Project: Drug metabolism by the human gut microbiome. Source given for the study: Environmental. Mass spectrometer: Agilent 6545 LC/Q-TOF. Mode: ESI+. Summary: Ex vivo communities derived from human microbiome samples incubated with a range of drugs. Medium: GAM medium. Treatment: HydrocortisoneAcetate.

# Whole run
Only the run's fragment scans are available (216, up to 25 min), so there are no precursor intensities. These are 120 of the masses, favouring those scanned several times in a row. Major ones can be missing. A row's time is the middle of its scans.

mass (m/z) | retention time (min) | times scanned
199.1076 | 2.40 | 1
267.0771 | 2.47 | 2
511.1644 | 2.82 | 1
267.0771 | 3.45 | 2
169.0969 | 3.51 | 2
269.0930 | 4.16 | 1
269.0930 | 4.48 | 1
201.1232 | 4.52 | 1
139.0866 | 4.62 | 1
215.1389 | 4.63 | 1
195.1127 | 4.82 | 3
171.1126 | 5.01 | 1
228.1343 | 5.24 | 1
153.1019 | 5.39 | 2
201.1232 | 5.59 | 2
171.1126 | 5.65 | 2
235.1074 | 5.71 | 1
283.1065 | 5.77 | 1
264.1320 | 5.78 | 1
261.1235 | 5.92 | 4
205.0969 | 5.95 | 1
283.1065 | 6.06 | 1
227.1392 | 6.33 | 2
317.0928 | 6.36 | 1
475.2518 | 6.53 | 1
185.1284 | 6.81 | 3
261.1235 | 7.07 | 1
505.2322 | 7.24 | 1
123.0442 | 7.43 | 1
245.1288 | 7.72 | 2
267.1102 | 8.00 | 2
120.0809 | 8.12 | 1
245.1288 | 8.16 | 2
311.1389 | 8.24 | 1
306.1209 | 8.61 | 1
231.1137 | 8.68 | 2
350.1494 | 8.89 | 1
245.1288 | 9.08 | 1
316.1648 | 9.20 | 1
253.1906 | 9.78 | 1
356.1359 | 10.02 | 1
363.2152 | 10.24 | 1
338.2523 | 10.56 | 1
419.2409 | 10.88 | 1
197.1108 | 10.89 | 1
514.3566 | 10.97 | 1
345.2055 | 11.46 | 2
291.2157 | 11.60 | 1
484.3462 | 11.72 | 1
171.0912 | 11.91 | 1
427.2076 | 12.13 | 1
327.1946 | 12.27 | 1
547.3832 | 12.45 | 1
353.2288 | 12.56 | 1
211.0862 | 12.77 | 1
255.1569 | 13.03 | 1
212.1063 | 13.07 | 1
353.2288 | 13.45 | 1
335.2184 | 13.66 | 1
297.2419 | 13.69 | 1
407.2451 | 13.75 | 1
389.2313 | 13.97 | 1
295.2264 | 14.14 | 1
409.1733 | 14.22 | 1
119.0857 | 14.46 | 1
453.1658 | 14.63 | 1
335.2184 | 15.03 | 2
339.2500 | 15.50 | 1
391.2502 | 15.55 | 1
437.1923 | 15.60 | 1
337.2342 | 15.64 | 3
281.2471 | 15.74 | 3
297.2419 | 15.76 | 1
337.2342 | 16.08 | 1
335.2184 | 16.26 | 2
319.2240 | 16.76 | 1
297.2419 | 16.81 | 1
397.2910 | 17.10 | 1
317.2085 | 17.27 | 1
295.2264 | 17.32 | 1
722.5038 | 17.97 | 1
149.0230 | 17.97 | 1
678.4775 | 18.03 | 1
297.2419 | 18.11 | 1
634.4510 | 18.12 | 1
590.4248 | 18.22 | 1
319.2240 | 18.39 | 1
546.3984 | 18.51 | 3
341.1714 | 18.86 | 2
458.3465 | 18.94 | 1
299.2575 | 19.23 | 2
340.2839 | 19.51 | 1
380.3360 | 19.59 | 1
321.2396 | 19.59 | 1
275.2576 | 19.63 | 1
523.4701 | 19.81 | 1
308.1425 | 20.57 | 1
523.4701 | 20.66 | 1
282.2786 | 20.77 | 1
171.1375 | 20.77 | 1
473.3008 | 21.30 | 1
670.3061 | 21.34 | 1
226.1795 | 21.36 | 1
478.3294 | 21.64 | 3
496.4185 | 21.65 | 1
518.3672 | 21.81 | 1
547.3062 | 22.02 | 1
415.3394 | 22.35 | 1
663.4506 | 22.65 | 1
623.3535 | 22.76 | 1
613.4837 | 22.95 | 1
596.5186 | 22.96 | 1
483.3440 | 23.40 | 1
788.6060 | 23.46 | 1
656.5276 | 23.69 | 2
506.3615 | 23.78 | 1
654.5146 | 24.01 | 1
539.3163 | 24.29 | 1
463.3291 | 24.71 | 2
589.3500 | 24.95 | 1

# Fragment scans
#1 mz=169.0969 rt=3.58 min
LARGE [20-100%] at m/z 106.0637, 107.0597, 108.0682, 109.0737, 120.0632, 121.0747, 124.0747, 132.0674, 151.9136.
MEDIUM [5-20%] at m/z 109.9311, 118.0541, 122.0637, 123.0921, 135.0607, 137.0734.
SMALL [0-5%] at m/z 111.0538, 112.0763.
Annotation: Likely formula C8H12N2O2 ([M+H]+, ion C8H13N2O2+). Estimated probability 0.98.
Peak assignments:
- 124.0747 C7H10NO+ (loss of CH3NO)
- 123.0921 C7H11N2+ (loss of CH2O2)
- 121.0747 C7H9N2+ (loss of CH4O2)
- 112.0763 C6H10NO+ (loss of C2H3NO)
- 111.0538 C5H7N2O+ (loss of C3H6O)
- 107.0597 C6H7N2+ (loss of C2H6O2)
- 106.0637 C7H8N+ (loss of CH5NO2)

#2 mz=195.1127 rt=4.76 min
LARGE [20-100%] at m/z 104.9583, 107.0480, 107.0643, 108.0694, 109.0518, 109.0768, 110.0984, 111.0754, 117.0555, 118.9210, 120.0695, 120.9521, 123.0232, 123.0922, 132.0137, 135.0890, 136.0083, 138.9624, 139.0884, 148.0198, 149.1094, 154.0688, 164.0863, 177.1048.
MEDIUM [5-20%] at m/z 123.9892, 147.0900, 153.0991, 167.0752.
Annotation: Likely formula C10H14N2O2 ([M+H]+, ion C10H15N2O2+). Some main peaks are unassigned, so the spectrum may be mixed.

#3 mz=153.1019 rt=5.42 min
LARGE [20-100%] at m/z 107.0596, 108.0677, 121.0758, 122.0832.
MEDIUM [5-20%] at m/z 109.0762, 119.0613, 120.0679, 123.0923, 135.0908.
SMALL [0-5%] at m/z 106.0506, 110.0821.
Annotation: Likely formula C8H12N2O ([M+H]+, ion C8H13N2O+). Estimated probability 0.97.
Peak assignments:
- 135.0908 C8H11N2+ (loss of H2O)
- 123.0923 C7H11N2+ (loss of CH2O)
- 121.0758 C7H9N2+ (loss of CH4O)
- 119.0613 C7H7N2+
- 109.0762 C6H9N2+ (loss of C2H4O)
- 107.0596 C6H7N2+ (loss of C2H6O)
Structure candidates for C8H12N2O [M+H]+, most likely first:
- 0.13 2-(3,6-dimethylpyrazin-2-yl)ethanol, Cc1cnc(C)c(CCO)n1
- 0.04 Cc1cnc(CCO)c(C)n1 (in silico)
- 0.83 none of these

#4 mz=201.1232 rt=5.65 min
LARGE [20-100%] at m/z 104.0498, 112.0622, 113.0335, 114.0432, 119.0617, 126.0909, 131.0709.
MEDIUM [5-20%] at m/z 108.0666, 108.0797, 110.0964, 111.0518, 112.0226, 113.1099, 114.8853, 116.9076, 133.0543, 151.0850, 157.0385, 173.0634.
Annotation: Likely formula C9H16N2O3 ([M+H]+, ion C9H17N2O3+). This scan alone may not settle the call. Estimated probability 0.71.
Peak assignments:
- 151.0850 C8H11N2O+
- 131.0709 C6H11O3+ (loss of C3H6N2)
- 126.0909 C7H12NO+ (loss of C2H5NO2)
- 113.0335 C4H5N2O2+ (loss of C5H12O)
- 110.0964 C7H12N+ (loss of C2H5NO3)
- 108.0797 C7H10N+ (loss of C2H7NO3)
- 104.0498 C7H6N+

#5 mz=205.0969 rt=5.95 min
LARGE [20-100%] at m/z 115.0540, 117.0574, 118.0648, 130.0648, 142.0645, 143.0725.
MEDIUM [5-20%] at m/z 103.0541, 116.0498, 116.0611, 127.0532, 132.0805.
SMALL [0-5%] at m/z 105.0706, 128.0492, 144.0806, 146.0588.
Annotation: Putatively Tryptophan (C11H12N2O2, [M+H]+): NC(Cc1c[nH]c2ccccc12)C(=O)O.
Peak assignments:
- 146.0588 C9H8NO+ (loss of C2H5NO)
- 144.0806 C10H10N+ (loss of CH3NO2)
- 142.0645 C10H8N+ (loss of CH5NO2)
- 132.0805 C9H10N+ (*Cc1c[nH]c2ccccc12)
- 130.0648 C9H8N+ indolylmethyl (quinolinium)
- 128.0492 C9H6N+ (loss of C2H7NO2)
- 127.0532 C10H7+ (loss of CH6N2O2)
- 118.0648 C8H8N+ (*c1c[nH]c2ccccc12)
- 115.0540 C9H7+ (loss of C2H6N2O2)
- 105.0706 C8H9+ (loss of C3H4N2O2)
- 103.0541 C8H7+ (loss of C3H6N2O2)

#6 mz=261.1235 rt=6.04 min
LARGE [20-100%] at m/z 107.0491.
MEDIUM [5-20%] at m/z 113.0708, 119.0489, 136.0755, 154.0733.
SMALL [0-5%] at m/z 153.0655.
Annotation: Tentative: cyclo(tyrosyl-prolyl) (C14H16N2O3, [M+H]+), O=C1NC(Cc2ccc(O)cc2)C(=O)N2CCCC12, or a close isomer. Class: Organic acids and derivatives > Carboxylic acids and derivatives.
Peak assignments:
- 153.0655 C7H9N2O2+ (loss of C7H8O)
- 136.0755 C8H10NO+ (loss of C6H7NO2)
- 119.0489 C8H7O+ (loss of C6H10N2O2)
- 113.0708 C5H9N2O+ (loss of C9H8O2)
- 107.0491 C7H7O+ (loss of C7H10N2O2)

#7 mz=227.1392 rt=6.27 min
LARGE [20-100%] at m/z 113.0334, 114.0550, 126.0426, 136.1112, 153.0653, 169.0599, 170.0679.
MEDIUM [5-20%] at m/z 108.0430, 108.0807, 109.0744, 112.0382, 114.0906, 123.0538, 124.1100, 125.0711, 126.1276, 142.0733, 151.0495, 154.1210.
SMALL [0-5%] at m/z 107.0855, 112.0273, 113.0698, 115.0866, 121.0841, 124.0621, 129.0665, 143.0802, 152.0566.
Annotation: Likely formula C11H18N2O3 ([M+H]+, ion C11H19N2O3+). Estimated probability 0.86.
Peak assignments:
- 169.0599 C7H9N2O3+ (loss of C4H10)
- 154.1210 C9H16NO+ (loss of C2H3NO2)
- 153.0653 C7H9N2O2+ (loss of C4H10O)
- 143.0802 C6H11N2O2+ (loss of C5H8O)
- 136.1112 C9H14N+ (loss of C2H5NO3)
- 126.1276 C8H16N+ (loss of C3H3NO3)
- 125.0711 C6H9N2O+ (loss of C5H10O2)
- 123.0538 C6H7N2O+ (loss of C5H12O2)
- 114.0906 C6H12NO+ (loss of C5H7NO2)
- 114.0550 C5H8NO2+ (loss of C6H11NO)
- 113.0698 C5H9N2O+ (loss of C6H10O2)
- 113.0334 C4H5N2O2+ (loss of C7H14O)
- 112.0382 C5H6NO2+ (loss of C6H13NO)
- 109.0744 C6H9N2+ (loss of C5H10O3)
- 108.0807 C7H10N+ (loss of C4H9NO3)
- 108.0430 C6H6NO+ (loss of C5H13NO2)
Structure candidates for C11H18N2O3 [M+H]+, most likely first:
- 0.09 cyclo(L-Leu-L-4-Hyp), CC(C)CC1NC(=O)C2CC(O)CN2C1=O
- 0.05 CC(C)CC1NC(=O)C2C(O)CCN2C1=O
- 0.86 none of these

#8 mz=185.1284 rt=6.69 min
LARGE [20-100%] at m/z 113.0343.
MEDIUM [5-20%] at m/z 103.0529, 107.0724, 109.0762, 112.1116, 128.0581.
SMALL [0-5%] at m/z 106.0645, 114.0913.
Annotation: Likely formula C9H16N2O2 ([M+H]+, ion C9H17N2O2+). Estimated probability 0.95.
Peak assignments:
- 113.0343 C4H5N2O2+ (loss of C5H12)
- 112.1116 C7H14N+ (loss of C2H3NO2)
- 109.0762 C6H9N2+ (loss of C3H8O2)
- 103.0529 C8H7+

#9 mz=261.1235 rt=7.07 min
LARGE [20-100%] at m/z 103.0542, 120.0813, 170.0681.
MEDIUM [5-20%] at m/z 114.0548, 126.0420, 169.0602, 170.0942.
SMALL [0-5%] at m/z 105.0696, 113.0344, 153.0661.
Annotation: Tentative: cyclo(Phe-4-Hyp) (C14H16N2O3, [M+H]+), O=C1NC(Cc2ccccc2)C(=O)N2CC(O)CC12, or a close isomer. Belongs to Organic acids and derivatives > Carboxylic acids and derivatives.
Peak assignments:
- 169.0602 C7H9N2O3+ (loss of C7H8)
- 153.0661 C7H9N2O2+ (loss of C7H8O)
- 120.0813 C8H10N+ (loss of C6H7NO3)
- 114.0548 C5H8NO2+ (loss of C9H9NO)
- 113.0344 C4H5N2O2+ (loss of C10H12O)
- 105.0696 C8H9+ (loss of C6H8N2O3)
- 103.0542 C8H7+ (loss of C6H10N2O3)

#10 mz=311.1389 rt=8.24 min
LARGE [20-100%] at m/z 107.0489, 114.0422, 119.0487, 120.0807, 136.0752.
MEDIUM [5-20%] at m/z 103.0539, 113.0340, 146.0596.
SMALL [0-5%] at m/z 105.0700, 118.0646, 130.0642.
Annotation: Likely cyclo(L-Tyr-Phe), O=C1NC(Cc2ccc(O)cc2)C(=O)NC1Cc1ccccc1 or a close isomer (C18H18N2O3, [M+H]+). Estimated probability 0.75. Likely class: Carboxylic acids and derivatives.
Peak assignments:
- 146.0596 C9H8NO+ (loss of C9H11NO2)
- 136.0752 C8H10NO+ (loss of C10H9NO2)
- 130.0642 C9H8N+ (loss of C9H11NO3)
- 120.0807 C8H10N+ (loss of C10H9NO3)
- 119.0487 C8H7O+ (loss of C10H12N2O2)
- 118.0646 C8H8N+ (loss of C10H11NO3)
- 113.0340 C4H5N2O2+ (loss of C14H14O)
- 107.0489 C7H7O+
- 105.0700 C8H9+
- 103.0539 C8H7+

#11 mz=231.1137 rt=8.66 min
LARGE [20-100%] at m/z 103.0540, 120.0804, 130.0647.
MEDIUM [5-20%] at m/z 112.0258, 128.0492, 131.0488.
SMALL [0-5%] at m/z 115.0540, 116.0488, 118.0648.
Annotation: Likely formula C13H14N2O2 ([M+H]+, ion C13H15N2O2+). Estimated probability 0.92.
Peak assignments:
- 131.0488 C9H7O+ (loss of C4H8N2O)
- 130.0647 C9H8N+ (loss of C4H7NO2)
- 128.0492 C9H6N+ (loss of C4H9NO2)
- 120.0804 C8H10N+ (loss of C5H5NO2)
- 116.0488 C8H6N+ (loss of C5H9NO2)
- 103.0540 C8H7+ (loss of C5H8N2O2)

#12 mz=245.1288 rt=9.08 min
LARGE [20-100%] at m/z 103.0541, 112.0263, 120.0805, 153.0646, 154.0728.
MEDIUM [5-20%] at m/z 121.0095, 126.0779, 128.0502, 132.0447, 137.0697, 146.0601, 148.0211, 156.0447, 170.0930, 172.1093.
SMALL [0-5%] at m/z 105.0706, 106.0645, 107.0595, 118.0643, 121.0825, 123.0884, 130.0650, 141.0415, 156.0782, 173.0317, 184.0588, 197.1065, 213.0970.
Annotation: [M+H]+ of C14H16N2O2; a weak lead is cyclo(L-Phe-D-Pro), O=C1NC(Cc2ccccc2)C(=O)N2CCCC12 or something close to it. Estimated probability 0.60.
Peak assignments:
- 156.0447 C10H6NO+ (loss of C4H11NO)
- 153.0646 C7H9N2O2+ (loss of C7H8)
- 146.0601 C9H8NO+ (loss of C5H9NO)
- 137.0697 C7H9N2O+ (loss of C7H8O)
- 132.0447 C8H6NO+ (loss of C6H11NO)
- 128.0502 C9H6N+ (loss of C5H11NO2)
- 120.0805 C8H10N+ (loss of C6H7NO2)
- 105.0706 C8H9+ (loss of C6H8N2O2)
- 103.0541 C8H7+ (loss of C6H10N2O2)

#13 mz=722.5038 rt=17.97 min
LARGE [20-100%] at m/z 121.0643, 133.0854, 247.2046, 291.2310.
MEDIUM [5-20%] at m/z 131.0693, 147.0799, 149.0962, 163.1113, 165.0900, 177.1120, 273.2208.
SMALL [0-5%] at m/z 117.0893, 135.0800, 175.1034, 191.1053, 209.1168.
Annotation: [M+NH4]+ of C37H68O12; a weak lead is CCCCCCCCCc1ccc(OCCOCCOCCOCCOCCOCCOCCOCCOCCOCCOCCO)cc1 or something close to it. Estimated probability 0.53. Likely class: Phenol ethers.
Peak assignments:
- 291.2310 C19H31O2+
- 273.2208 C19H29O+
- 247.2046 C17H27O+
- 209.1168 C12H17O3+
- 177.1120 C8H17O4+
- 165.0900 C10H13O2+
- 163.1113 C11H15O+
- 149.0962 C10H13O+
- 147.0799 C10H11O+
- 133.0854 C6H13O3+
- 131.0693 C6H11O3+
- 121.0643 C8H9O+
Structure candidates for C37H68O12 [M+NH4]+, most likely first:
- 0.39 CCCCCCCCCc1ccc(OCCOCCOCCOCCOCCOCCOCCOCCOCCOCCOCCO)cc1
- 0.05 CCCCCCC(C)(C)c1ccc(OCCOCCOCCOCCOCCOCCOCCOCCOCCOCCOCCO)cc1
- 0.05 CCC(C)CCC(CC)c1ccc(OCCOCCOCCOCCOCCOCCOCCOCCOCCOCCOCCO)cc1
- 0.04 CCCCCC(C)(CC)c1ccc(OCCOCCOCCOCCOCCOCCOCCOCCOCCOCCOCCO)cc1
- 0.47 none of these

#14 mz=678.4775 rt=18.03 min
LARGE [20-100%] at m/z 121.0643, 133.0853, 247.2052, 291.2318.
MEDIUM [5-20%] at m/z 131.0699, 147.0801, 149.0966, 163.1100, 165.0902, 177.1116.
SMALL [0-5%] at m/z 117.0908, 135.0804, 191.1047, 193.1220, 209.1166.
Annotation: [M+NH4]+ of C35H64O11; a weak lead is CCCCCCCCCc1ccc(OCCOCCOCCOCCOCCOCCOCCOCCOCCOCCO)cc1 or something close to it. Estimated probability 0.53. Likely class: Phenol ethers.
Peak assignments:
- 291.2318 C19H31O2+
- 247.2052 C17H27O+
- 177.1116 C8H17O4+
- 165.0902 C10H13O2+
- 163.1100 C11H15O+
- 149.0966 C10H13O+
- 147.0801 C10H11O+
- 133.0853 C6H13O3+
- 131.0699 C6H11O3+
- 121.0643 C8H9O+
Structure candidates for C35H64O11 [M+NH4]+, most likely first:
- 0.29 CCCCCCCCCc1ccc(OCCOCCOCCOCCOCCOCCOCCOCCOCCOCCO)cc1
- 0.06 CC(C)CC(C)CC(C)c1ccc(OCCOCCOCCOCCOCCOCCOCCOCCOCCOCCO)cc1
- 0.06 CCC(C)CCC(CC)c1ccc(OCCOCCOCCOCCOCCOCCOCCOCCOCCOCCO)cc1
- 0.04 CCCCCCC(C)(C)c1ccc(OCCOCCOCCOCCOCCOCCOCCOCCOCCOCCO)cc1
- 0.03 CC(C)CCCCCCc1ccc(OCCOCCOCCOCCOCCOCCOCCOCCOCCOCCO)cc1
- 0.52 none of these

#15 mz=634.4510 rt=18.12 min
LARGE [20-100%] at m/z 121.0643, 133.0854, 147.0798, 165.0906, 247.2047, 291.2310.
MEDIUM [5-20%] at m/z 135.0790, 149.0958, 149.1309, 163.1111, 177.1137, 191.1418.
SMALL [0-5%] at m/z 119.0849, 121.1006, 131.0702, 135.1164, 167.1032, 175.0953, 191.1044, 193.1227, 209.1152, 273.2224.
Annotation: [M+NH4]+ of C33H60O10; best candidate, uncertain: Nonoxynol-9, CCCCCCCCCc1ccc(OCCOCCOCCOCCOCCOCCOCCOCCOCCO)cc1. Estimated probability 0.50. Likely class: Phenol ethers.
Peak assignments:
- 291.2310 C19H31O2+
- 247.2047 C17H27O+
- 209.1152 C12H17O3+
- 193.1227 C12H17O2+
- 191.1418 C13H19O+
- 191.1044 C12H15O2+
- 165.0906 C10H13O2+
- 163.1111 C11H15O+
- 149.1309 C11H17+
- 149.0958 C10H13O+
- 147.0798 C10H11O+
- 135.1164 C10H15+
- 135.0790 C9H11O+
- 133.0854 C6H13O3+
- 121.0643 C8H9O+
Structure candidates for C33H60O10 [M+NH4]+, most likely first:
- 0.50 Nonoxynol-9, CCCCCCCCCc1ccc(OCCOCCOCCOCCOCCOCCOCCOCCOCCO)cc1
- 0.07 CCC(C)CCC(CC)c1ccc(OCCOCCOCCOCCOCCOCCOCCOCCOCCO)cc1
- 0.06 CCC(C)CC(C)(CC)c1ccc(OCCOCCOCCOCCOCCOCCOCCOCCOCCO)cc1
- 0.05 CCCCCCC(C)(C)c1ccc(OCCOCCOCCOCCOCCOCCOCCOCCOCCO)cc1
- 0.32 none of these

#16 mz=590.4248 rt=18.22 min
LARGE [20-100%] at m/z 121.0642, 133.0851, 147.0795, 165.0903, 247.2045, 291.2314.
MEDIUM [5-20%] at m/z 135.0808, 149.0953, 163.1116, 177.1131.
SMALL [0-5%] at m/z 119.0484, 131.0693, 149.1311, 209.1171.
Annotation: [M+NH4]+ of C31H56O9; a weak lead is CCCCCCCCCc1ccc(OCCOCCOCCOCCOCCOCCOCCOCCO)cc1 or something close to it. This scan alone may not settle the call. Estimated probability 0.51.
Peak assignments:
- 291.2314 C19H31O2+
- 247.2045 C17H27O+
- 209.1171 C12H17O3+
- 165.0903 C10H13O2+
- 163.1116 C11H15O+
- 149.1311 C11H17+
- 149.0953 C10H13O+
- 147.0795 C10H11O+
- 135.0808 C9H11O+
- 131.0693 C6H11O3+
- 121.0642 C8H9O+
- 119.0484 C8H7O+
Structure candidates for C31H56O9 [M+NH4]+, most likely first:
- 0.29 CCCCCCCCCc1ccc(OCCOCCOCCOCCOCCOCCOCCOCCO)cc1
- 0.05 CCCCCCC(C)(C)c1ccc(OCCOCCOCCOCCOCCOCCOCCOCCO)cc1
- 0.04 CCC(C)CCC(CC)c1ccc(OCCOCCOCCOCCOCCOCCOCCOCCO)cc1
- 0.03 CCCCC(CCCC)c1ccc(OCCOCCOCCOCCOCCOCCOCCOCCO)cc1
- 0.03 CCCCCC(C)(CC)c1ccc(OCCOCCOCCOCCOCCOCCOCCOCCO)cc1
- 0.56 none of these

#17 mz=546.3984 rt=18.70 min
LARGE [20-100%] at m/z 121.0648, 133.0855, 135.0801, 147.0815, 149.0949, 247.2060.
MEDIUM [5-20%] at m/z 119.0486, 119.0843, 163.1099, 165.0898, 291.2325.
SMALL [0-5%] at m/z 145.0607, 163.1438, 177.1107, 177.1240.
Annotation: Likely formula C29H52O8 ([M+NH4]+, ion C29H56NO8+). This scan alone may not settle the call. Estimated probability 0.85.
Peak assignments:
- 291.2325 C19H31O2+
- 247.2060 C17H27O+
- 165.0898 C10H13O2+
- 163.1099 C11H15O+
- 149.0949 C10H13O+
- 135.0801 C9H11O+
- 121.0648 C8H9O+
- 119.0843 C9H11+
- 119.0486 C8H7O+
Structure candidates for C29H52O8 [M+NH4]+, most likely first:
- 0.43 CCCCCCCCCc1ccc(OCCOCCOCCOCCOCCOCCOCCO)cc1
- 0.04 CCCCCCCCCc1ccccc1OCCOCCOCCOCCOCCOCCOCCO
- 0.53 none of these

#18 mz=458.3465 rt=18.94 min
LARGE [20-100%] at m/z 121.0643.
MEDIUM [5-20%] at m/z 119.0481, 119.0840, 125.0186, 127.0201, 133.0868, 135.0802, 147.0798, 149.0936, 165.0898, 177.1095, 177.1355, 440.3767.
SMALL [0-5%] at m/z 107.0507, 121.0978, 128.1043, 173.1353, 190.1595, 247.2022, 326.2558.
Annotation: [M+NH4]+ of C25H44O6; best candidate, uncertain: CCCCCCCCCc1ccc(OCCOCCOCCOCCOCCO)cc1. Estimated probability 0.61.
Peak assignments:
- 165.0898 C10H13O2+
- 147.0798 C10H11O+
- 135.0802 C9H11O+
- 121.0643 C8H9O+
- 119.0840 C9H11+
- 119.0481 C8H7O+
Structure candidates for C25H44O6 [M+NH4]+, most likely first:
- 0.61 CCCCCCCCCc1ccc(OCCOCCOCCOCCOCCO)cc1
- 0.39 none of these

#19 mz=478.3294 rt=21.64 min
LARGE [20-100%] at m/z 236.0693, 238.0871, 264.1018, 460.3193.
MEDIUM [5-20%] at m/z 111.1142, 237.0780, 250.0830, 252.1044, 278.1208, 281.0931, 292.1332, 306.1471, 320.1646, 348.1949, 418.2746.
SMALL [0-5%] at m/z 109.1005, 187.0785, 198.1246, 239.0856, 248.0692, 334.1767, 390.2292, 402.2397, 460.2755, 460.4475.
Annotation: Likely formula C31H43NO3 ([M+H]+, ion C31H44NO3+). Estimated probability 0.82.
Peak assignments:
- 460.3193 C31H42NO2+ (loss of H2O)
- 418.2746 C28H36NO2+ (loss of C3H8O)
- 348.1949 C23H26NO2+ (loss of C8H18O)
- 334.1767 C22H24NO2+ (loss of C9H20O)
- 320.1646 C21H22NO2+ (loss of C10H22O)
- 306.1471 C20H20NO2+ (loss of C11H24O)
- 292.1332 C19H18NO2+ (loss of C12H26O)
- 264.1018 C17H14NO2+
- 248.0692 C16H10NO2+
- 238.0871 C15H12NO2+
- 236.0693 C15H10NO2+

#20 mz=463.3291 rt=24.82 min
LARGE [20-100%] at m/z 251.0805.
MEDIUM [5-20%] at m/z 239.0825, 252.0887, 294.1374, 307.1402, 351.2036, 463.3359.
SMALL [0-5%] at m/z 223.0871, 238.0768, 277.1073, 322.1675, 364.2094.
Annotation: [M+H]+ of C30H42N2O2; a weak lead is 1,4-bis(octylamino)anthracene-9,10-dione, CCCCCCCCNc1ccc(NCCCCCCCC)c2c1C(=O)c1ccccc1C2=O or something close to it. Estimated probability 0.52. Likely class: Anthracenes.
Peak assignments:
- 351.2036 C22H27N2O2+ (loss of C8H16)
- 307.1402 C19H19N2O2+ (loss of C11H24)
- 251.0805 C15H11N2O2+
Structure candidates for C30H42N2O2 [M+H]+, most likely first:
- 0.25 1,4-bis(octylamino)anthracene-9,10-dione, CCCCCCCCNc1ccc(NCCCCCCCC)c2c1C(=O)c1ccccc1C2=O
- 0.25 1,4-bis(2-ethylhexylamino)anthracene-9,10-dione, CCCCC(CC)CNc1ccc(NCC(CC)CCCC)c2c1C(=O)c1ccccc1C2=O
- 0.50 none of these

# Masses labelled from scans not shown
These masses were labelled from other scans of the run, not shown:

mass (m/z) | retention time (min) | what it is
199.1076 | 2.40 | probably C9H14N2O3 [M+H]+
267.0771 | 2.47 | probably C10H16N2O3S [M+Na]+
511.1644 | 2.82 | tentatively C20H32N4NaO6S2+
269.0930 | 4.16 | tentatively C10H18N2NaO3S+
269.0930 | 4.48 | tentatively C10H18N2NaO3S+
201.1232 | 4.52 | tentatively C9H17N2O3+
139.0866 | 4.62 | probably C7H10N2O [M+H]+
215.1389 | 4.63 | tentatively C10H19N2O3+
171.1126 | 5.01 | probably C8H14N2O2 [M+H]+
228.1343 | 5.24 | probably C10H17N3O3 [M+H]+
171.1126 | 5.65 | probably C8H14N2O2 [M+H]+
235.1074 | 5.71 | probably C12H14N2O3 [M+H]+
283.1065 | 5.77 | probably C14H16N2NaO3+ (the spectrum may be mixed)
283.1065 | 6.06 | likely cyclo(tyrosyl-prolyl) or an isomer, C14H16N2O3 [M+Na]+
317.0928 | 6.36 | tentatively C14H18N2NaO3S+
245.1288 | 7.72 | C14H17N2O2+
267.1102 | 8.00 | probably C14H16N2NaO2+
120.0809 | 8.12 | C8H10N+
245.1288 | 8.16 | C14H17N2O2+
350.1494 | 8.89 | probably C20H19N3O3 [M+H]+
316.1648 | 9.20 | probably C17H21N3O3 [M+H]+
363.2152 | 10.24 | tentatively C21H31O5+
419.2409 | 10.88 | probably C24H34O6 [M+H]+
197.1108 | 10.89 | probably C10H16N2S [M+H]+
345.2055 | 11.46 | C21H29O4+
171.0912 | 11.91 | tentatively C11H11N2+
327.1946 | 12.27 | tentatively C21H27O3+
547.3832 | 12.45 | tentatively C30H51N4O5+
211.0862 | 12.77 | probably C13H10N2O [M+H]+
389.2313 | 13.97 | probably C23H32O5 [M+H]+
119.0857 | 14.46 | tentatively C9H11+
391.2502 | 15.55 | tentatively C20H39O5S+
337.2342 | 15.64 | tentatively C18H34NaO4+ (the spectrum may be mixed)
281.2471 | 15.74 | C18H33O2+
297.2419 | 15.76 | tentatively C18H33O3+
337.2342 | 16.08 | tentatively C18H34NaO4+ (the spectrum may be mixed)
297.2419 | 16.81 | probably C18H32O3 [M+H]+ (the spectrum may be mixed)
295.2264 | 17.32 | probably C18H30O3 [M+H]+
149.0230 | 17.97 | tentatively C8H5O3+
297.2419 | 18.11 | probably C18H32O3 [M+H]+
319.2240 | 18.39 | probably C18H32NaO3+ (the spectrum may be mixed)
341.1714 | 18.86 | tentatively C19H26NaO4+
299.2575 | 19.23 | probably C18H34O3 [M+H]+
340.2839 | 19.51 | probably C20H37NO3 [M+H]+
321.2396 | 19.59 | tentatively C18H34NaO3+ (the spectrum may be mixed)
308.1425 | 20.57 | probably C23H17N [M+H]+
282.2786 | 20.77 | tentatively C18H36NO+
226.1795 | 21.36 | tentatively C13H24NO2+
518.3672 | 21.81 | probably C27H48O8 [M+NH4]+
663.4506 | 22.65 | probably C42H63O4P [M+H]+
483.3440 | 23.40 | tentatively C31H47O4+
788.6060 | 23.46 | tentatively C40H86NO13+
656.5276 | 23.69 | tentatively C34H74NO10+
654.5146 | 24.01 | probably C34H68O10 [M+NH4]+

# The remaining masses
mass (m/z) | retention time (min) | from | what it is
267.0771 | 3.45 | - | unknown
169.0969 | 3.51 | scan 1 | probably C8H12N2O2 [M+H]+
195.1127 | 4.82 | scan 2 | probably C10H14N2O2 [M+H]+ (the spectrum may be mixed)
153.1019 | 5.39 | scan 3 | probably C8H12N2O [M+H]+
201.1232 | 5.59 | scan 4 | probably C9H16N2O3 [M+H]+
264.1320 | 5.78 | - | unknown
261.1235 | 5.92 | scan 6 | tentatively cyclo(tyrosyl-prolyl) or an isomer, C14H16N2O3 [M+H]+
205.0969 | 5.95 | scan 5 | putatively Tryptophan, C11H12N2O2 [M+H]+
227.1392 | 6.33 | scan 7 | probably C11H18N2O3 [M+H]+
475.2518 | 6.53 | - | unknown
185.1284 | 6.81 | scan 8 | probably C9H16N2O2 [M+H]+
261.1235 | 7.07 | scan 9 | tentatively cyclo(Phe-4-Hyp) or an isomer, C14H16N2O3 [M+H]+
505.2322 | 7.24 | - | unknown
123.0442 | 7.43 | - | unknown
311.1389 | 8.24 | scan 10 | likely cyclo(L-Tyr-Phe) or an isomer, C18H18N2O3 [M+H]+
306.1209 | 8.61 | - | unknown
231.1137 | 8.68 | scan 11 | probably C13H14N2O2 [M+H]+
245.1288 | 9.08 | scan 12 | tentatively cyclo(L-Phe-D-Pro) or an isomer, C14H16N2O2 [M+H]+
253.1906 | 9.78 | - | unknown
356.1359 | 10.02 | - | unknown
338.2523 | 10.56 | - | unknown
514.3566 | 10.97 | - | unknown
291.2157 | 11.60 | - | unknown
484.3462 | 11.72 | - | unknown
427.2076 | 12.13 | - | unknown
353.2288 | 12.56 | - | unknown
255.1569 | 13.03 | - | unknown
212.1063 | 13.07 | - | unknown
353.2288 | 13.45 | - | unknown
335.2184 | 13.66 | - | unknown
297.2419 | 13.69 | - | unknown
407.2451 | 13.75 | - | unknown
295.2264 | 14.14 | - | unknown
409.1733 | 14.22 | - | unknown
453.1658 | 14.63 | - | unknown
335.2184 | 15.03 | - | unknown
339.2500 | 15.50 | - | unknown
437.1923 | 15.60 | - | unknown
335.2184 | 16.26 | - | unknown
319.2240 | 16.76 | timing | probably [M+Na]+ of the molecule that gives 297.2419 (C18H32O3)
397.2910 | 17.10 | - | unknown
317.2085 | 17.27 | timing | probably [M+Na]+ of the molecule that gives 295.2264 (C18H30O3)
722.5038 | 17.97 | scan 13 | tentatively CCCCCCCCCc1ccc(OCCOCCOCCOCCOCCOCCOCCOCCOCCOCCOCCO)cc1 or an isomer, C37H68O12 [M+NH4]+, usually a lab contaminant
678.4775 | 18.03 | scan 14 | tentatively CCCCCCCCCc1ccc(OCCOCCOCCOCCOCCOCCOCCOCCOCCOCCO)cc1 or an isomer, C35H64O11 [M+NH4]+, usually a lab contaminant
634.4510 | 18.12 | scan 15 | tentatively Nonoxynol-9, C33H60O10 [M+NH4]+, usually a lab contaminant
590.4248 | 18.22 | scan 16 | tentatively CCCCCCCCCc1ccc(OCCOCCOCCOCCOCCOCCOCCOCCO)cc1 or an isomer, C31H56O9 [M+NH4]+, usually a lab contaminant
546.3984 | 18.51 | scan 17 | probably C29H52O8 [M+NH4]+, in a PEG-type series, so probably a contaminant
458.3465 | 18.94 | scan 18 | tentatively CCCCCCCCCc1ccc(OCCOCCOCCOCCOCCO)cc1, C25H44O6 [M+NH4]+, usually a lab contaminant
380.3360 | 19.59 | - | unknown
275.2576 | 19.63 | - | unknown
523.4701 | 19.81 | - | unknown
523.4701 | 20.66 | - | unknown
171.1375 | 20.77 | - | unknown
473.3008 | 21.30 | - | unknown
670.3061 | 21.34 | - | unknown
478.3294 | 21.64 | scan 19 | probably C31H43NO3 [M+H]+
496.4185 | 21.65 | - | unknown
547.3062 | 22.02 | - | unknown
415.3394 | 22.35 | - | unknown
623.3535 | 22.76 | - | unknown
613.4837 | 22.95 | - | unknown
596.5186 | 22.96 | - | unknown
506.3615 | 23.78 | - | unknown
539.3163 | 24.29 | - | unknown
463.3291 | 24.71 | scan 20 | tentatively 1,4-bis(octylamino)anthracene-9,10-dione or an isomer, C30H42N2O2 [M+H]+, usually a lab contaminant
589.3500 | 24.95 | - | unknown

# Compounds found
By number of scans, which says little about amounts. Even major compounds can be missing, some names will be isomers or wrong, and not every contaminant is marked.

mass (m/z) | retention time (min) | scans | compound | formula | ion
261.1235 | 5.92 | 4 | tentatively cyclo(tyrosyl-prolyl) or an isomer | C14H16N2O3 | [M+H]+
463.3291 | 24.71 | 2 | tentatively 1,4-bis(octylamino)anthracene-9,10-dione or an isomer, usually a lab contaminant | C30H42N2O2 | [M+H]+
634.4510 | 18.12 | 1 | tentatively Nonoxynol-9, usually a lab contaminant | C33H60O10 | [M+NH4]+
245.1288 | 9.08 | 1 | tentatively cyclo(L-Phe-D-Pro) or an isomer | C14H16N2O2 | [M+H]+
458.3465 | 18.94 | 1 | tentatively CCCCCCCCCc1ccc(OCCOCCOCCOCCOCCO)cc1, usually a lab contaminant | C25H44O6 | [M+NH4]+
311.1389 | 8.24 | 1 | likely cyclo(L-Tyr-Phe) or an isomer | C18H18N2O3 | [M+H]+
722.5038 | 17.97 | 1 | tentatively CCCCCCCCCc1ccc(OCCOCCOCCOCCOCCOCCOCCOCCOCCOCCOCCO)cc1 or an isomer, usually a lab contaminant | C37H68O12 | [M+NH4]+
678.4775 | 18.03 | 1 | tentatively CCCCCCCCCc1ccc(OCCOCCOCCOCCOCCOCCOCCOCCOCCOCCO)cc1 or an isomer, usually a lab contaminant | C35H64O11 | [M+NH4]+
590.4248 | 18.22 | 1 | tentatively CCCCCCCCCc1ccc(OCCOCCOCCOCCOCCOCCOCCOCCO)cc1 or an isomer, usually a lab contaminant | C31H56O9 | [M+NH4]+
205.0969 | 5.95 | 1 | putatively Tryptophan | C11H12N2O2 | [M+H]+
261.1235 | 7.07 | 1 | tentatively cyclo(Phe-4-Hyp) or an isomer | C14H16N2O3 | [M+H]+